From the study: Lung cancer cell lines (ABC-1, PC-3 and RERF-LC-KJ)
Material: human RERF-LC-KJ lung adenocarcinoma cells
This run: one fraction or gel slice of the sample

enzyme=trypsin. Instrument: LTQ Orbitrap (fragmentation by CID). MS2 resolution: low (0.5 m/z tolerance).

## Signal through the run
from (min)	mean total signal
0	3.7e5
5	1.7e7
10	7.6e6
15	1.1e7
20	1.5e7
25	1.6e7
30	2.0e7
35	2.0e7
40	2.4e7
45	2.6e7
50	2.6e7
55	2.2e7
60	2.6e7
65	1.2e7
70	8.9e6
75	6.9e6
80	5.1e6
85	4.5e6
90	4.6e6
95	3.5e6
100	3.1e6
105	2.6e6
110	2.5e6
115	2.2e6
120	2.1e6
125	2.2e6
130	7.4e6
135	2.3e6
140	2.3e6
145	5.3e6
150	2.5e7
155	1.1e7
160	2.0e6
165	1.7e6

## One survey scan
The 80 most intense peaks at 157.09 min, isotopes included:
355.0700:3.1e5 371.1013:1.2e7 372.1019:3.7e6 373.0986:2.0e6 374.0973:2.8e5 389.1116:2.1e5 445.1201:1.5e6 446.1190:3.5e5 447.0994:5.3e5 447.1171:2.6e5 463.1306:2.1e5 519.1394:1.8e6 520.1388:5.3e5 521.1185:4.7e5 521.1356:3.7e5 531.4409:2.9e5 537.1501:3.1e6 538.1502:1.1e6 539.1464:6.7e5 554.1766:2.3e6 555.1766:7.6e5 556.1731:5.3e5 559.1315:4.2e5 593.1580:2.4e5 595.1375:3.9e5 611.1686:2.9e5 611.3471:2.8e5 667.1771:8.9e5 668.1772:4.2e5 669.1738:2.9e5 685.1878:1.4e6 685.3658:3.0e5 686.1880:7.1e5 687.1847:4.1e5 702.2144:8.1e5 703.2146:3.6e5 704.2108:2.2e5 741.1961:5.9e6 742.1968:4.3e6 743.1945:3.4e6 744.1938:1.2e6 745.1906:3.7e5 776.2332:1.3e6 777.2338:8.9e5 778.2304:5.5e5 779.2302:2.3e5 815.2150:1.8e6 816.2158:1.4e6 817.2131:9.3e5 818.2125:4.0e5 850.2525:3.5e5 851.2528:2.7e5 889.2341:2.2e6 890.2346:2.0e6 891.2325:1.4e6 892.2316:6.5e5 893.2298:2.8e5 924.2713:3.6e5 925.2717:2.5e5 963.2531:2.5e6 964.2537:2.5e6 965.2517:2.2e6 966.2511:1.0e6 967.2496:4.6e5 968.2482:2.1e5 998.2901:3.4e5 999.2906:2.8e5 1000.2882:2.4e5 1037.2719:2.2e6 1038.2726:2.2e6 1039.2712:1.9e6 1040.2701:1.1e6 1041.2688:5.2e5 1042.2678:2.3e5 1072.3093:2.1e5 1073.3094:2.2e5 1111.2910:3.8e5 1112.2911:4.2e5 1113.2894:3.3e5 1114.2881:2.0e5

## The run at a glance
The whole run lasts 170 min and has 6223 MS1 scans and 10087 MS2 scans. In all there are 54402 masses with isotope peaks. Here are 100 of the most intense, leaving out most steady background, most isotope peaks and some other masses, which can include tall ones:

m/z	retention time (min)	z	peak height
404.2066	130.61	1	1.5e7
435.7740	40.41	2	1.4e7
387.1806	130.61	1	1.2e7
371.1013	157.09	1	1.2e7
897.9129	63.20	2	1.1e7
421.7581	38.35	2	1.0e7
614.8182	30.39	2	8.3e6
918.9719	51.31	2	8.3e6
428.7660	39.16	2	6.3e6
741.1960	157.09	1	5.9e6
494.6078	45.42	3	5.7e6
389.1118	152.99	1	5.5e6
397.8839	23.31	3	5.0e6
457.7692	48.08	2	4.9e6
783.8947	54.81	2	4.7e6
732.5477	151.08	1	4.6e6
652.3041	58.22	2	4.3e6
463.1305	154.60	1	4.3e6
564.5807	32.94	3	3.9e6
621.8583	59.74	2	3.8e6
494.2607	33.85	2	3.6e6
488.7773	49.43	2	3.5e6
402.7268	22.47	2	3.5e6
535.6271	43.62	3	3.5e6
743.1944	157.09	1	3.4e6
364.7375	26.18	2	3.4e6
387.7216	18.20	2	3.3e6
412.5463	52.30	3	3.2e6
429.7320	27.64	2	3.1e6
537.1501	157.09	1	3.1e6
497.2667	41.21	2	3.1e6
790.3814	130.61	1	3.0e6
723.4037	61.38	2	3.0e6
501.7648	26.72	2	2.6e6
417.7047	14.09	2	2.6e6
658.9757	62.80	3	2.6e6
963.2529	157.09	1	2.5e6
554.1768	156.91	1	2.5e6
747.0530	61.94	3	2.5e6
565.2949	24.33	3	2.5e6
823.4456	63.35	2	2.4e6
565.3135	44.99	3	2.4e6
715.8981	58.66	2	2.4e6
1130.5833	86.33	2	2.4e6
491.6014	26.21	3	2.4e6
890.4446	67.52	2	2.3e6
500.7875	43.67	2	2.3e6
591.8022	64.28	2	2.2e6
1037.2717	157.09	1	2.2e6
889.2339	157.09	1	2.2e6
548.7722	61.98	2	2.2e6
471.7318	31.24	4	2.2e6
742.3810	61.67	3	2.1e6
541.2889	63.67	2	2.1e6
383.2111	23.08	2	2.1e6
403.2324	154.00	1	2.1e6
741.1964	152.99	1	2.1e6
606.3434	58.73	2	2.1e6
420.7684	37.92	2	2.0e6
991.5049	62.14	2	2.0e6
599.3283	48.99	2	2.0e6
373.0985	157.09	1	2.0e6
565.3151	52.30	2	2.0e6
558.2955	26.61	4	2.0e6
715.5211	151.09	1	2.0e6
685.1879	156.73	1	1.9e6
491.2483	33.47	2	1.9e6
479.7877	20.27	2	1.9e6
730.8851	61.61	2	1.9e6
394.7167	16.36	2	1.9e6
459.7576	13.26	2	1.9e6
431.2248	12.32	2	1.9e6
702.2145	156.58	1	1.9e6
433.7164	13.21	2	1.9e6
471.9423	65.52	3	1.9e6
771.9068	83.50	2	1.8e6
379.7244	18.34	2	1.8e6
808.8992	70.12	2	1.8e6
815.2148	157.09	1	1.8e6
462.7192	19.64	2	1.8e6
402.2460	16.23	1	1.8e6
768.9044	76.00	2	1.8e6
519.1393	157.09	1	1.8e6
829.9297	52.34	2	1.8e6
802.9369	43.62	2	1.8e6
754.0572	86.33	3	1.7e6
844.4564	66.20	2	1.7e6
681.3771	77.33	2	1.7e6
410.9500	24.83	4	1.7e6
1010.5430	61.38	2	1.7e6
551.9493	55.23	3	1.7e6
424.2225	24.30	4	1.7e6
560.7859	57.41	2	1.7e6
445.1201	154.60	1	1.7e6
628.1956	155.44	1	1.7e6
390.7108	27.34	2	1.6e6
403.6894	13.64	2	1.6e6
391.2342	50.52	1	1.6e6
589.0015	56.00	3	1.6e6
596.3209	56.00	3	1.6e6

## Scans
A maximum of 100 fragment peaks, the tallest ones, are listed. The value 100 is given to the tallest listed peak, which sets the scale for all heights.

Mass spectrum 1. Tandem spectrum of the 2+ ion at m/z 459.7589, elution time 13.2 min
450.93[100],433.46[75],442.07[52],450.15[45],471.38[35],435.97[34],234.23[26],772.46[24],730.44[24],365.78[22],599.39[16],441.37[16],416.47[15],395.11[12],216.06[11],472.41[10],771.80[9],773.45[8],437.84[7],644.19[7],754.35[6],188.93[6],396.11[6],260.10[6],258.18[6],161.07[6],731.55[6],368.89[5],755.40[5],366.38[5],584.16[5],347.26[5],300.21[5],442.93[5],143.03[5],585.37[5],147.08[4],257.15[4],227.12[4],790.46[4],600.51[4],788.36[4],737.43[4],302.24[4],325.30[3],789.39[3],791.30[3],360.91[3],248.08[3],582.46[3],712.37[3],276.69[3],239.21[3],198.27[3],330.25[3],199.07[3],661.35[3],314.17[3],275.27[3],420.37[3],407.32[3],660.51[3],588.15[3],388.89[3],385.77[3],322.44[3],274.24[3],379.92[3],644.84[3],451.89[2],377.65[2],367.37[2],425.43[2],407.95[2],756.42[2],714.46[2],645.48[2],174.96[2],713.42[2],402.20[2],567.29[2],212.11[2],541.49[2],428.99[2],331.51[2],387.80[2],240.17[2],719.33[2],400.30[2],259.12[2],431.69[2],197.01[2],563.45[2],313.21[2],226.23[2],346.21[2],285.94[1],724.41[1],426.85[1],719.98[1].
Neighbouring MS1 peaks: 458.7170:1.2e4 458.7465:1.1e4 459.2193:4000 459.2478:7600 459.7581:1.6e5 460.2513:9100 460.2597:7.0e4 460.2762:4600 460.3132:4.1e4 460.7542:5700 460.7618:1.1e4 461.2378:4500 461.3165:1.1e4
Assignment: STMKPVQK
Match confidence: near certain
From: Endoplasmic reticulum chaperone BiP (HSPA5, P11021)
Matched peaks:
ion	m/z
y1+	147.08
a2+	161.07
y2+	275.27
y6++	365.78
y7++	416.47
p-H2O++	450.93
y4+	471.38
y4+ isotope	472.41
y5+	599.39
y5+ isotope	600.51
y6+	730.44
y6+ isotope	731.55
b7+	772.46
b7+ isotope	773.45

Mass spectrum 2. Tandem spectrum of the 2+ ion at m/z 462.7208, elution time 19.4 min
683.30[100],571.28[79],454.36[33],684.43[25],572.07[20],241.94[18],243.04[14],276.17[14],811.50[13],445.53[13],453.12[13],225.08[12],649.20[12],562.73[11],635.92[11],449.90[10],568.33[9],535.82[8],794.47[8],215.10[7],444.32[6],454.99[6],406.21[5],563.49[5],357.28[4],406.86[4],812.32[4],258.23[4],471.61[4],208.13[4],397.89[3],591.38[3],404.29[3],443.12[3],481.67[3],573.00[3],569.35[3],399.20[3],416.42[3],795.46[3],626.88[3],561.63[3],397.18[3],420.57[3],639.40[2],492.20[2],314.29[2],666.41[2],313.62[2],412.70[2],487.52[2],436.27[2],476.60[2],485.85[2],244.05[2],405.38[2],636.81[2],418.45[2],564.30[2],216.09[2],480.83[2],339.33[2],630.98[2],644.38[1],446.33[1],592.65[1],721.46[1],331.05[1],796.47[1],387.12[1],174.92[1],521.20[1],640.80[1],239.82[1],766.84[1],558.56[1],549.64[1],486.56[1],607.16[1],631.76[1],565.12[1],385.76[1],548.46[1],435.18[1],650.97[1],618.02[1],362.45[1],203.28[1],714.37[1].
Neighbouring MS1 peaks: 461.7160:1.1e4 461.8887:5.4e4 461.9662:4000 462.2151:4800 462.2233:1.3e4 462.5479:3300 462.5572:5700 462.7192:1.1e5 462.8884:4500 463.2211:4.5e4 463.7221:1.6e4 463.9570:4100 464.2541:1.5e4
Assignment: LQDYEEK
Match confidence: near certain
From: Ezrin (EZR, P15311)
Matched peaks:
ion	m/z
b2-NH3+	225.08
b2+	241.94
y2-H2O+	258.23
y2+	276.17
b3+	357.28
y4+	568.33
y4+ isotope	569.35
b5+	649.20
y5+	683.30
y5+ isotope	684.43
y6+	811.50
y6+ isotope	812.32

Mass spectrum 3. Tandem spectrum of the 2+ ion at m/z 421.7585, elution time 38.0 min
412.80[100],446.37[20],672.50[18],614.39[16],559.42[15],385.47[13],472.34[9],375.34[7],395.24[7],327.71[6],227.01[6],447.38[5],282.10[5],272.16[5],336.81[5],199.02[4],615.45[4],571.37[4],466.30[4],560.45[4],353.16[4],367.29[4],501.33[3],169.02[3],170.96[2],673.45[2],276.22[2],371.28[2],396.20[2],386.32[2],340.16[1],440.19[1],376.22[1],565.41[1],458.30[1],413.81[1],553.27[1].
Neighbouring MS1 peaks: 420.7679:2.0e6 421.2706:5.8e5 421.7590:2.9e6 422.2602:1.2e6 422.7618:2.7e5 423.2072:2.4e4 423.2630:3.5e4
Assignment: VATVSLPR
Match confidence: near certain
From: Trypsin (P00761, Sus scrofa), a common contaminant
Matched peaks:
ion	m/z
y6++	336.81
b4-H2O+	353.16
y3-H2O+	367.29
b4+	371.28
y3+	385.47
y3+ isotope	386.32
p-H2O++	412.80
b5+	458.30
y4+	472.34
y6+	672.50
y6+ isotope	673.45

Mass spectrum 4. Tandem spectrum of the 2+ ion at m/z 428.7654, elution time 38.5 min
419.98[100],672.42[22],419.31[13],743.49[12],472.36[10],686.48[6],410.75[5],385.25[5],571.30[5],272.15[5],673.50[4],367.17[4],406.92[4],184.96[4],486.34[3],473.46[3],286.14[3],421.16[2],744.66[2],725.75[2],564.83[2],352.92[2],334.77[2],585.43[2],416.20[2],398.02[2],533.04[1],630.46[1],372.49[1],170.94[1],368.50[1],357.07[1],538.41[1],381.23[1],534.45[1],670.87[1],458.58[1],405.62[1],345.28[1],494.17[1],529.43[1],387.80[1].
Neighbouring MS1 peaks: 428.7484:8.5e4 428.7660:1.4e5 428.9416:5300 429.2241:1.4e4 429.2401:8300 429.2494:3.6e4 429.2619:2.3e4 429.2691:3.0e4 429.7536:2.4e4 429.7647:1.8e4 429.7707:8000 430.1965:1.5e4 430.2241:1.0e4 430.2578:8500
Assignment: VTIASLPR
Match confidence: long shot
Competing matches: AFRPLPR (long shot)
Another sequence also explains some of the peaks.
From: Inositol 1,4,5-triphosphate receptor associated 2 (IRAG2, Q12912), if the peptide is right
Matched peaks, taking the likeliest candidate:
ion	m/z
y2+	272.15
p-H2O++	419.98
y4+	472.36
y4+ isotope	473.46

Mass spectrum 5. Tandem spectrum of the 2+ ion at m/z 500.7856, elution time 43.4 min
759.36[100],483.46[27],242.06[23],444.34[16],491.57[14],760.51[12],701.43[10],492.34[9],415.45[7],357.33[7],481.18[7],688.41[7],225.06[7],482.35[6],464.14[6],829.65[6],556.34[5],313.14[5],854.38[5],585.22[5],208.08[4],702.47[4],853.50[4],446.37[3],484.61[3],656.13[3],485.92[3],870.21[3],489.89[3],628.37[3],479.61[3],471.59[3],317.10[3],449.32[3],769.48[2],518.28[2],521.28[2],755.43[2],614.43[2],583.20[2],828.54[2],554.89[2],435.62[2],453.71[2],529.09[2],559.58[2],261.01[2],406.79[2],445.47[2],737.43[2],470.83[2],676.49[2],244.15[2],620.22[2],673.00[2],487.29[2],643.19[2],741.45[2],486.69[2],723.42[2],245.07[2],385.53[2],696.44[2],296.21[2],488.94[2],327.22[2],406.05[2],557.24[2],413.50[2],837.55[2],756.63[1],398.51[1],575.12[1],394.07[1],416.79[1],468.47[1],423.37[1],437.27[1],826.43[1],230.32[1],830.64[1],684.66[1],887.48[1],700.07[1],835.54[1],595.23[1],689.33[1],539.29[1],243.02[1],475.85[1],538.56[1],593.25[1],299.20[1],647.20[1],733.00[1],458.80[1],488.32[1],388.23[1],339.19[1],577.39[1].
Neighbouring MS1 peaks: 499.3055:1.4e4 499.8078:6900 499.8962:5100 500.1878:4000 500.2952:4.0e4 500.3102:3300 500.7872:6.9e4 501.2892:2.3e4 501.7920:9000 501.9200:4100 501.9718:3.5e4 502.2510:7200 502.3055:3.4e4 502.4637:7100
Assignment: LQAEIEGLK
Match confidence: near certain
From: Keratin, type II cytoskeletal 8 (KRT8, P05787) (or a close relative)
Matched peaks:
ion	m/z
b2-NH3+	225.06
b2+	242.06
b3+	313.14
y3+	317.10
y8++	444.34
p-H2O++	491.57
y6+	688.41
y6+ isotope	689.33
y7+	759.36
y7+ isotope	760.51
b8+	854.38

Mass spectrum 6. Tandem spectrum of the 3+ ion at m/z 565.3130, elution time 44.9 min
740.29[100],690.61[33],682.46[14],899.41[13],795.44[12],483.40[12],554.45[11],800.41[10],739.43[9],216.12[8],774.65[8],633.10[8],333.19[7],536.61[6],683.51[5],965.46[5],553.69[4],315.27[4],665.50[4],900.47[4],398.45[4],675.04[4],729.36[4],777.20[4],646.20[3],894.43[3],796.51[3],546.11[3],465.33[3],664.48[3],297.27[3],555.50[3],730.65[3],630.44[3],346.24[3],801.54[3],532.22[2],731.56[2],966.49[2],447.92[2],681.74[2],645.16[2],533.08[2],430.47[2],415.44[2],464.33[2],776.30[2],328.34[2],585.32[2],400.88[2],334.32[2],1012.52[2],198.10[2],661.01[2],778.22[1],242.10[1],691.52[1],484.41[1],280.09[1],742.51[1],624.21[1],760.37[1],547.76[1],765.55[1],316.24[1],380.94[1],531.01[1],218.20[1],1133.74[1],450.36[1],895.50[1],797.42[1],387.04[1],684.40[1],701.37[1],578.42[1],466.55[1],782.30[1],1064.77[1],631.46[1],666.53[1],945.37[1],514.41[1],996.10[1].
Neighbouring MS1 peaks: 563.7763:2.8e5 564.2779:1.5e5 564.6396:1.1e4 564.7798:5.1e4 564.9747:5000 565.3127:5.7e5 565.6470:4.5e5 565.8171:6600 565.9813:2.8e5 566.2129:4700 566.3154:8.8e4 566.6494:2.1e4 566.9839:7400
Assignment: SKVDEAVAVLQAHQAK
Match confidence: near certain
From: Polyadenylate-binding protein 1 (PABPC1, P11940) (or a close relative)
Matched peaks:
ion	m/z
b2+	216.12
b3-H2O+	297.27
b3+	315.27
y3+	346.24
y7++	398.45
y8++	447.92
y4-H2O+	465.33
y4+ or y9++	483.40
y5+	554.45
y5+ isotope	555.50
b6+	630.44
b6+ isotope	631.46
y12++	633.10
b13++	675.04
y6+	682.46
y6+ isotope	683.51
y13++	690.61
b7+	729.36
y14++	740.29
b15++	774.65
y7+	795.44
y7+ isotope	796.51
b8+	800.41
b8+ isotope	801.54
y8+	894.43
y8+ isotope	895.50
b9+	899.41
b9+ isotope	900.47
y9+	965.46
y9+ isotope	966.49

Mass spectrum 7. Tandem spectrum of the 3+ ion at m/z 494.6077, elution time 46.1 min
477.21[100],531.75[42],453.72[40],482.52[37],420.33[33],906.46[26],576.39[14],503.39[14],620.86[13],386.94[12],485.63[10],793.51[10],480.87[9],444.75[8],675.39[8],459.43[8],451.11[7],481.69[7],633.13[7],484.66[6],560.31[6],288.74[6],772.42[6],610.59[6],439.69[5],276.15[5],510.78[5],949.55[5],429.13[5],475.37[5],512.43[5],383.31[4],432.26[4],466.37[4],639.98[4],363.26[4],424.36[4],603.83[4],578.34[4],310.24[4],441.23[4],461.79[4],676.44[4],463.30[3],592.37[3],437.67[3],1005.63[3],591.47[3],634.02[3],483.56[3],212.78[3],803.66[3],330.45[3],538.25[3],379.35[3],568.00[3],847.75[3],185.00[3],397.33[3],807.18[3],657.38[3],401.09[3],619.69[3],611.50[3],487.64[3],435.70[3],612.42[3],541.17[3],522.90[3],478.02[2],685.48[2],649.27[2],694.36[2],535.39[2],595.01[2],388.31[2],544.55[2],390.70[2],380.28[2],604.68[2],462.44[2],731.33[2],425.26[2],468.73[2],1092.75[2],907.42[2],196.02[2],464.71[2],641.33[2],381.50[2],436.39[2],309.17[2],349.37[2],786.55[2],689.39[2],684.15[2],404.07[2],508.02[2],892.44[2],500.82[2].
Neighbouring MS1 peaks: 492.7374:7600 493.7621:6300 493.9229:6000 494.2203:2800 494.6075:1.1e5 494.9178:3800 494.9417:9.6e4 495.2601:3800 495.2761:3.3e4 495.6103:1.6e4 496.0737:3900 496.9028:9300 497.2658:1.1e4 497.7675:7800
Assignment: SQIHDIVLVGGSTR
Match confidence: near certain
From: Heat shock cognate 71 kDa protein (HSPA8, P11142)
Matched peaks:
ion	m/z
y2+	276.15
y3+	363.26
y4+	420.33
b8-H2O++	444.75
b8++	453.72
b4+	466.37
y5+	477.21
y5+ isotope	478.02
b9++	503.39
b10++	531.75
y6+	576.39
b6+	694.36
b7+	793.51
b8+	906.46
b8+ isotope	907.42
b9+	1005.63

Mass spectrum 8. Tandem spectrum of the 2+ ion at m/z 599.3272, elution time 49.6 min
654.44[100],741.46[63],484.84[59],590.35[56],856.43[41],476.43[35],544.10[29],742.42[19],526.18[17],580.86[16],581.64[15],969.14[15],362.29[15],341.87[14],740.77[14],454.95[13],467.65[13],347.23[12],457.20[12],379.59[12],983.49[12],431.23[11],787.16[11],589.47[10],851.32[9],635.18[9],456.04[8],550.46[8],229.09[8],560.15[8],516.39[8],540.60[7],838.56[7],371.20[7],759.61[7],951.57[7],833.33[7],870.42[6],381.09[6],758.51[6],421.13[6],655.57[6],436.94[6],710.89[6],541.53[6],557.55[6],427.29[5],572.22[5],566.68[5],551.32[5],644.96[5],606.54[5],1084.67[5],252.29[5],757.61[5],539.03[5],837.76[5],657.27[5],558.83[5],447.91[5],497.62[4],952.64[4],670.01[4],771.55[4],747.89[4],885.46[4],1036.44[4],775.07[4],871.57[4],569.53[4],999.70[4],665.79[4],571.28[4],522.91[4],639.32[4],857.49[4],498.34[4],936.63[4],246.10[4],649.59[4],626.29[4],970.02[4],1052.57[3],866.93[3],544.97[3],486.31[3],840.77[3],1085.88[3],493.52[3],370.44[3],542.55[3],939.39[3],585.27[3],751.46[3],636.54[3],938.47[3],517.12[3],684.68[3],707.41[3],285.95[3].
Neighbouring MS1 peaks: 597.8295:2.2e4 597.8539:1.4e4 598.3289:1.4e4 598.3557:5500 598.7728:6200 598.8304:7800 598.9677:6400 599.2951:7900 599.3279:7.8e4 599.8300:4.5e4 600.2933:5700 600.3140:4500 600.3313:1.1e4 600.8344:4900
Assignment: LDIDSPPITAR
Match confidence: near certain
From: Pyruvate kinase PKM (PKM, P14618)
Matched peaks:
ion	m/z
y2+	246.10
y3+	347.23
y7-H2O++	362.29
b4+	457.20
y9-H2O++	476.43
b5-H2O+	526.18
b5+	544.10
b5+ isotope	544.97
p-H2O++	590.35
y6+	654.44
y6+ isotope	655.57
y7+	741.46
y7+ isotope	742.42
b8-H2O+	833.33
b8+	851.32
y8+	856.43
y8+ isotope	857.49
y9-H2O+	951.57
y10+	1084.67

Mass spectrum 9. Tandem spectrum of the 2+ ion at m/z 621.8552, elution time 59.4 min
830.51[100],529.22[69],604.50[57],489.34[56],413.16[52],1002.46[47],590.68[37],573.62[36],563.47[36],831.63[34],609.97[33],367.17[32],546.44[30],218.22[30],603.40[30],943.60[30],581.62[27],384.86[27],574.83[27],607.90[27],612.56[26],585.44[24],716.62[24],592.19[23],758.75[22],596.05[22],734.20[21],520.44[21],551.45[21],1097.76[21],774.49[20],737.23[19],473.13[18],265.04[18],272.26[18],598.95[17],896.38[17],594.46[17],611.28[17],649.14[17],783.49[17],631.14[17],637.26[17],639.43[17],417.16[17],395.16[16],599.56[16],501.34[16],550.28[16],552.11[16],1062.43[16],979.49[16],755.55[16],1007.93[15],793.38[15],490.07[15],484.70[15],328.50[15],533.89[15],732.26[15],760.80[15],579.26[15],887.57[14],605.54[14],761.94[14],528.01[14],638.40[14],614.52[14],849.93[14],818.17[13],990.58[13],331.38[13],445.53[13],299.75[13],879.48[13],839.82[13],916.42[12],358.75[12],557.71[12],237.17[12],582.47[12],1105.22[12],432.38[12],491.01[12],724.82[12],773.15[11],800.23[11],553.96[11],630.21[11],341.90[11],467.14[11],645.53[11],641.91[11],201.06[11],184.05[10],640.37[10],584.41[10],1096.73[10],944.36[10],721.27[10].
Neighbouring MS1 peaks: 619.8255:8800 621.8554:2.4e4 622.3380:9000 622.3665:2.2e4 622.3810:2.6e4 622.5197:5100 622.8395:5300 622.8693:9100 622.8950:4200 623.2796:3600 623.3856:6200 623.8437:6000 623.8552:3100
Assignment: ADLINNLGTIAK
Match confidence: near certain
From: Heat shock protein HSP 90-beta (HSP90AB1, P08238) (or a close relative)
Matched peaks:
ion	m/z
y2+	218.22
a3+	272.26
y3+	331.38
b4+	413.16
y4+	432.38
y5+	489.34
y10++	529.22
y6-H2O+	584.41
y6-NH3+	585.44
y8+	830.51
y8+ isotope	831.63
y9+	943.60
b11+	1096.73

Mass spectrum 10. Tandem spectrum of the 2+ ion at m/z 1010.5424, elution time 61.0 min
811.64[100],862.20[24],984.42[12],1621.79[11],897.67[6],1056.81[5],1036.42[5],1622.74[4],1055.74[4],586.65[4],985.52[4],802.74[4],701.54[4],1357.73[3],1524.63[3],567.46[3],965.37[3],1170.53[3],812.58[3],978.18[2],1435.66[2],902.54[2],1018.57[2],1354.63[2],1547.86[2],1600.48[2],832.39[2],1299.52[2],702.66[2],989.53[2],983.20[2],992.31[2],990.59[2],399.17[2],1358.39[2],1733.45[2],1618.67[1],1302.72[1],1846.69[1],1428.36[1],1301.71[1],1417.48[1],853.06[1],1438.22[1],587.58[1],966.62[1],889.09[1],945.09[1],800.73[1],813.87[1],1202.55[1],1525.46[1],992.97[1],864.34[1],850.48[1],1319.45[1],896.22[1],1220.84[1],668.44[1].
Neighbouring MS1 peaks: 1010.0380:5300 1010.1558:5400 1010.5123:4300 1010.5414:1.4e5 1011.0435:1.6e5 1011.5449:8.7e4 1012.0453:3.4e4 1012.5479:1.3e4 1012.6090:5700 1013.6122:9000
Assignment: ILATPPQEDAPSVDIANIR
Match confidence: near certain
From: Transketolase (TKT, P29401)
Matched peaks:
ion	m/z
y6+	701.54
y6+ isotope	702.66
y15++	811.64
y16++	862.20
y17++	897.67
b9+	965.37
y9+	984.42
y9+ isotope	985.52
b10-H2O+	1018.57
b10+	1036.42
y10+	1055.74
y11+	1170.53
y14+	1524.63
y14+ isotope	1525.46
b15+	1547.86
y15+	1621.79
y15+ isotope	1622.74

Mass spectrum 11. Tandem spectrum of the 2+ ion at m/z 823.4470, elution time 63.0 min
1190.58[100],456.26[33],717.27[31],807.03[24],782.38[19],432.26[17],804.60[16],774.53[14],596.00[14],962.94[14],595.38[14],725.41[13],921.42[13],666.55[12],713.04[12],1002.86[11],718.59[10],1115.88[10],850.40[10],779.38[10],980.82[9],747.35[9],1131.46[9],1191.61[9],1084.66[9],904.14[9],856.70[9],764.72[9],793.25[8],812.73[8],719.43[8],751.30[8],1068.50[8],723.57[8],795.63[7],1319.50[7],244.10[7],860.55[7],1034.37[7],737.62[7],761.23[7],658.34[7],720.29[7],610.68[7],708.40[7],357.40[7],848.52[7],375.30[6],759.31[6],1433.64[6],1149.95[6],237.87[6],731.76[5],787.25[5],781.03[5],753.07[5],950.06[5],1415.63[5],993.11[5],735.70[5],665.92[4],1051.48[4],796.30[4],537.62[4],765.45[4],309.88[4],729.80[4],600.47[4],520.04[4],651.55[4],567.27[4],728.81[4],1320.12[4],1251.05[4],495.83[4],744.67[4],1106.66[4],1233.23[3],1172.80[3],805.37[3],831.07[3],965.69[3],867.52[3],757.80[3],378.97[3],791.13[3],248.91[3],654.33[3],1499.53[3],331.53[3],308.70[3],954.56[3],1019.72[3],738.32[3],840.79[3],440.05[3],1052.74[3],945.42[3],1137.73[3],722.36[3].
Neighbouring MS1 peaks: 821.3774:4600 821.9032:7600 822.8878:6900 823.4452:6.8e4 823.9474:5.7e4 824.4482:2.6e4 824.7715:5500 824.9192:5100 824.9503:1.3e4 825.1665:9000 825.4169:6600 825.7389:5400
Assignment: VINEPTAAALAYGLDK
Match confidence: near certain
From: Stress-70 protein, mitochondrial (HSPA9, P38646)
Matched peaks:
ion	m/z
y2-H2O+	244.10
y3+	375.30
y4+	432.26
b4+	456.26
y5+	595.38
y12++	596.00
b6+	654.33
y6+	666.55
b7-NH3+	708.40
y14++	717.27
b7+	725.41
y7+	779.38
b8+	796.30
y8+ or b9-NH3+	850.40
b9+	867.52
y9+	921.42
b11+	1051.48
y12+	1190.58
y12+ isotope	1191.61
y14+	1433.64

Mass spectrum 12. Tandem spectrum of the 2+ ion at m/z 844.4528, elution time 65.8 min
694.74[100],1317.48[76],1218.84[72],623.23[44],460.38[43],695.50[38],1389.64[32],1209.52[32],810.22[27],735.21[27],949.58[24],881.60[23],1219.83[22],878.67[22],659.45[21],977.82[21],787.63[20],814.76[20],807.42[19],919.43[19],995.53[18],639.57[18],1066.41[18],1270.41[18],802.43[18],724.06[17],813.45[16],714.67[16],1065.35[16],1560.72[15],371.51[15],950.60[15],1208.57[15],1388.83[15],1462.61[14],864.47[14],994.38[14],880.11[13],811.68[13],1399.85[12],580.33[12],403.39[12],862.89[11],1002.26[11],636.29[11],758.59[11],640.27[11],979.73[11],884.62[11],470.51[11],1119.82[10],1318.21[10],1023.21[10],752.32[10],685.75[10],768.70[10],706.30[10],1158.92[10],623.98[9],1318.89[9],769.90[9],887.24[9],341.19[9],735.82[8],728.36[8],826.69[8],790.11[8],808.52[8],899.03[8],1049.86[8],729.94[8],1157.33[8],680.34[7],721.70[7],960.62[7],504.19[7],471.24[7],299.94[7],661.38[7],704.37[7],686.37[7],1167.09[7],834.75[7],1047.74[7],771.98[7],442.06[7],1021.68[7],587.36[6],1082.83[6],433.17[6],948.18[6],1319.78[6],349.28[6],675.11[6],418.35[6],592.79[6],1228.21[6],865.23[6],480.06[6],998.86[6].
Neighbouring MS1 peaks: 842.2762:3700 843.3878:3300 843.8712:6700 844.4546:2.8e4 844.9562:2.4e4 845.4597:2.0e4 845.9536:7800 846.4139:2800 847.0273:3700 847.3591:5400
Assignment: IINEPTAAAIAYGLDR
Match confidence: near certain
From: Heat shock 70 kDa protein 1A (HSPA1A, P0DMV8) (or a close relative)
Matched peaks:
ion	m/z
b3+	341.19
y3+	403.39
y4+	460.38
b4+	470.51
y5+	623.23
y6+	694.74
b7-H2O+	721.70
y7+	807.42
y7+ isotope	808.52
b9-NH3+	864.47
y8+	878.67
b9+	881.60
y9+	949.58
y9+ isotope	950.60
b11-H2O+	1047.74
y12+	1218.84
y12+ isotope	1219.83

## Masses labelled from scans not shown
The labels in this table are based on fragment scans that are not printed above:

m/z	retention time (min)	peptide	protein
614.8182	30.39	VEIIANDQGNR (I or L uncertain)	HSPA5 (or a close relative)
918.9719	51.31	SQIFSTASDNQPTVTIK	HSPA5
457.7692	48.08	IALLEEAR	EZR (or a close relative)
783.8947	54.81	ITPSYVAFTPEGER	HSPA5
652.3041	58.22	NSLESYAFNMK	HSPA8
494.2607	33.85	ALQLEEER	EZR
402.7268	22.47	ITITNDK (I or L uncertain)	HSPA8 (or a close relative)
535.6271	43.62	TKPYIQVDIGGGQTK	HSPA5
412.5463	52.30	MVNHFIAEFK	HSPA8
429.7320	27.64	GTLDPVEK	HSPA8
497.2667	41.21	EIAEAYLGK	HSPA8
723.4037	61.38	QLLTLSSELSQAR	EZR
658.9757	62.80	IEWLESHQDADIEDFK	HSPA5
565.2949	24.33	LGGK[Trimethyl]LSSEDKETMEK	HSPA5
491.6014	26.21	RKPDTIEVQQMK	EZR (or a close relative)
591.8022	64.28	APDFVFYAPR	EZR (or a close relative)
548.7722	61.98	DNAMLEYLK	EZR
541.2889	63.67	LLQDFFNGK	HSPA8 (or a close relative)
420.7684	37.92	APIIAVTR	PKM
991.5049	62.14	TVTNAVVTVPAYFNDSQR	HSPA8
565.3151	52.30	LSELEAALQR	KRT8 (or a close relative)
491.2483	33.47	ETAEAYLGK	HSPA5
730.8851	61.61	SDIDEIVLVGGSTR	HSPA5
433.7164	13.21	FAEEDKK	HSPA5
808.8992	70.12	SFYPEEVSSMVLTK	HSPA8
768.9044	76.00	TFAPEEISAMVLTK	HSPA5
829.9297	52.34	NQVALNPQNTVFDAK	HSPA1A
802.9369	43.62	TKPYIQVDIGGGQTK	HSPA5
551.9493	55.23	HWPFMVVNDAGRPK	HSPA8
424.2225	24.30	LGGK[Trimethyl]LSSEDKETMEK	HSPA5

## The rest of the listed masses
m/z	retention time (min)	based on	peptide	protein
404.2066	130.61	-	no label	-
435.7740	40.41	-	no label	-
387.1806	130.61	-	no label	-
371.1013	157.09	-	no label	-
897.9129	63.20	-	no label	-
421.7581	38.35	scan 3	VATVSLPR	Trypsin (P00761) of Sus scrofa, a contaminant
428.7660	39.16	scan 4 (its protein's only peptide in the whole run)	VTIASLPR (only a guess)	IRAG2, if the peptide is right (rests on one peptide)
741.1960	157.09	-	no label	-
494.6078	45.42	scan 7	SQIHDIVLVGGSTR	HSPA8
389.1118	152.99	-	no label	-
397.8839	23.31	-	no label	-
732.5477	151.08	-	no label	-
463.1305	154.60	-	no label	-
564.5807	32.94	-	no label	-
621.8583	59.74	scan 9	ADLINNLGTIAK	HSP90AB1 (or a close relative)
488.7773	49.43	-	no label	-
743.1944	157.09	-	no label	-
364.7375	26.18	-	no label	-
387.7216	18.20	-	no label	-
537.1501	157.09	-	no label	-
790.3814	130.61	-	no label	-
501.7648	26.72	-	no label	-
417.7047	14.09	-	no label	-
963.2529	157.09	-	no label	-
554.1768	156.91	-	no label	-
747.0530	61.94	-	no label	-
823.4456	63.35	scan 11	VINEPTAAALAYGLDK	HSPA9
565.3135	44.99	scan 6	SKVDEAVAVLQAHQAK	PABPC1 (or a close relative)
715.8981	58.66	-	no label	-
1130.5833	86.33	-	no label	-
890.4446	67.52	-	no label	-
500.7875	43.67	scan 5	LQAEIEGLK	KRT8 (or a close relative)
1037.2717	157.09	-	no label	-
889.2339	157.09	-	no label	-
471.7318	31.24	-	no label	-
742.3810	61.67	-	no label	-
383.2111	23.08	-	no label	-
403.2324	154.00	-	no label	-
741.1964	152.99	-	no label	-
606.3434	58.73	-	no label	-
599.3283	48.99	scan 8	LDIDSPPITAR	PKM
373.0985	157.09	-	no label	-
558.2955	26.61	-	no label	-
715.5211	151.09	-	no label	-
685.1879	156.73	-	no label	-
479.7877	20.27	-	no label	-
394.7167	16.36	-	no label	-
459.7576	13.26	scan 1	STMKPVQK	HSPA5
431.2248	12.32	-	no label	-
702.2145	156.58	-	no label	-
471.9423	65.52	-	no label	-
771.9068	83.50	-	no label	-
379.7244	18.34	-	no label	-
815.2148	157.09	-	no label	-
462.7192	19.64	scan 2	LQDYEEK	EZR
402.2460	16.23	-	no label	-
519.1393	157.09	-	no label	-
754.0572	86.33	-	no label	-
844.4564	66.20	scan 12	IINEPTAAAIAYGLDR	HSPA1A (or a close relative)
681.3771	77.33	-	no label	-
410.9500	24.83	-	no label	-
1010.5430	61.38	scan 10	ILATPPQEDAPSVDIANIR	TKT
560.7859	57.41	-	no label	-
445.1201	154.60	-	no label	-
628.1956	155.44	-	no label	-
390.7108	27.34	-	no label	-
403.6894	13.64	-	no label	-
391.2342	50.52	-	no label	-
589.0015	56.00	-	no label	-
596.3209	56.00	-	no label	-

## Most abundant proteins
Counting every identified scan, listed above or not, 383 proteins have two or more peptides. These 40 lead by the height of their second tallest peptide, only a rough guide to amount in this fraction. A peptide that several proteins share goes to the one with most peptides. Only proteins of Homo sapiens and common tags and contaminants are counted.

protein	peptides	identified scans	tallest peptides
Endoplasmic reticulum chaperone BiP (HSPA5, P11021)	43	141	1.5e7 9.3e6 8.3e6
Heat shock cognate 71 kDa protein (HSPA8, P11142)	31	100	5.8e6 5.7e6 4.3e6
Ezrin (EZR, P15311)	31	69	4.9e6 3.8e6 3.6e6
Heat shock protein HSP 90-beta (HSP90AB1, P08238)	25	37	7.4e6 3.8e6 1.5e6
Trypsin (P00761, Sus scrofa), a common contaminant	3	16	1.0e7 2.9e6 1.7e6
Elongation factor 1-alpha 1 (EEF1A1, P68104) (or a close relative)	13	23	3.1e6 2.4e6 1.4e6
Keratin, type II cytoskeletal 8 (KRT8, P05787)	29	50	2.3e6 2.0e6 1.7e6
Pyruvate kinase PKM (PKM, P14618)	30	46	3.1e6 2.0e6 2.0e6
Heat shock 70 kDa protein 1A (HSPA1A, P0DMV8)	17	38	2.0e6 1.8e6 1.7e6
Keratin, type II cytoskeletal 7 (KRT7, P08729)	23	30	1.8e6 1.6e6 1.5e6
Stress-70 protein, mitochondrial (HSPA9, P38646)	31	43	2.4e6 1.5e6 1.3e6
Prelamin-A/C (LMNA, P02545)	37	54	1.4e6 1.4e6 1.1e6
Protein disulfide-isomerase A4 (PDIA4, P13667)	34	50	1.6e6 1.3e6 1.2e6
Polyadenylate-binding protein 1 (PABPC1, P11940)	24	37	2.4e6 1.2e6 9.0e5
Transketolase (TKT, P29401)	19	23	1.7e6 1.2e6 1.1e6
Glucosidase 2 subunit beta (PRKCSH, P14314)	17	23	1.4e6 1.2e6 9.1e5
Actin, cytoplasmic 2 (ACTG1, P63261) (or a close relative)	13	20	1.3e6 9.7e5 6.4e5
X-ray repair cross-complementing protein 6 (XRCC6, P12956)	25	33	9.0e5 8.8e5 7.1e5
Myristoylated alanine-rich C-kinase substrate (MARCKS, P29966)	10	19	1.3e6 8.7e5 7.2e5
Heterogeneous nuclear ribonucleoprotein M (HNRNPM, P52272)	38	61	9.2e5 8.1e5 7.7e5
Sciellin (SCEL, O95171)	29	36	7.5e5 7.3e5 5.7e5
Heterogeneous nuclear ribonucleoprotein Q (SYNCRIP, O60506)	18	25	9.5e5 7.0e5 5.4e5
Probable ATP-dependent RNA helicase DDX17 (DDX17, Q92841)	14	17	9.5e5 6.4e5 4.5e5
Albumin (ALB, P02769, Bos taurus), a common contaminant	18	19	6.7e5 5.3e5 3.0e5
Far upstream element-binding protein 1 (FUBP1, Q96AE4)	15	18	5.7e5 5.2e5 4.4e5
ATP-dependent RNA helicase DDX3X (DDX3X, O00571)	21	23	5.2e5 5.0e5 3.5e5
Vesicle-fusing ATPase (NSF, P46459)	22	22	5.4e5 4.9e5 3.5e5
TATA-binding protein-associated factor 2N (TAF15, Q92804)	11	11	5.0e5 4.9e5 4.0e5
Septin-9 (SEPTIN9, Q9UHD8)	24	25	5.3e5 4.8e5 3.8e5
Golgi membrane protein 1 (GOLM1, Q8NBJ4)	16	17	5.5e5 4.6e5 4.2e5
Protein disulfide-isomerase (P4HB, P07237)	18	21	4.9e5 4.4e5 4.2e5
Glycine--tRNA ligase (GARS1, P41250)	15	18	4.4e5 4.4e5 3.7e5
T-complex protein 1 subunit zeta (CCT6A, P40227)	9	10	5.9e5 4.4e5 3.5e5
Heat shock protein HSP 90-alpha (HSP90AA1, P07900)	15	20	5.5e5 4.3e5 3.6e5
Leukotriene A-4 hydrolase (LTA4H, P09960)	19	21	8.4e5 4.2e5 4.1e5
T-complex protein 1 subunit gamma (CCT3, P49368)	16	17	5.9e5 4.2e5 2.6e5
Radixin (RDX, P35241)	13	14	4.8e5 4.2e5 3.6e5
Tubulin alpha-1B chain (TUBA1B, P68363) (or a close relative)	9	10	5.1e5 4.2e5 4.0e5
Dolichyl-diphosphooligosaccharide--protein glycosyltransferase subunit 1 (RPN1, P04843)	22	24	6.1e5 4.1e5 3.7e5
Glutamine--fructose-6-phosphate aminotransferase [isomerizing] 1 (GFPT1, Q06210)	21	24	5.2e5 4.1e5 3.2e5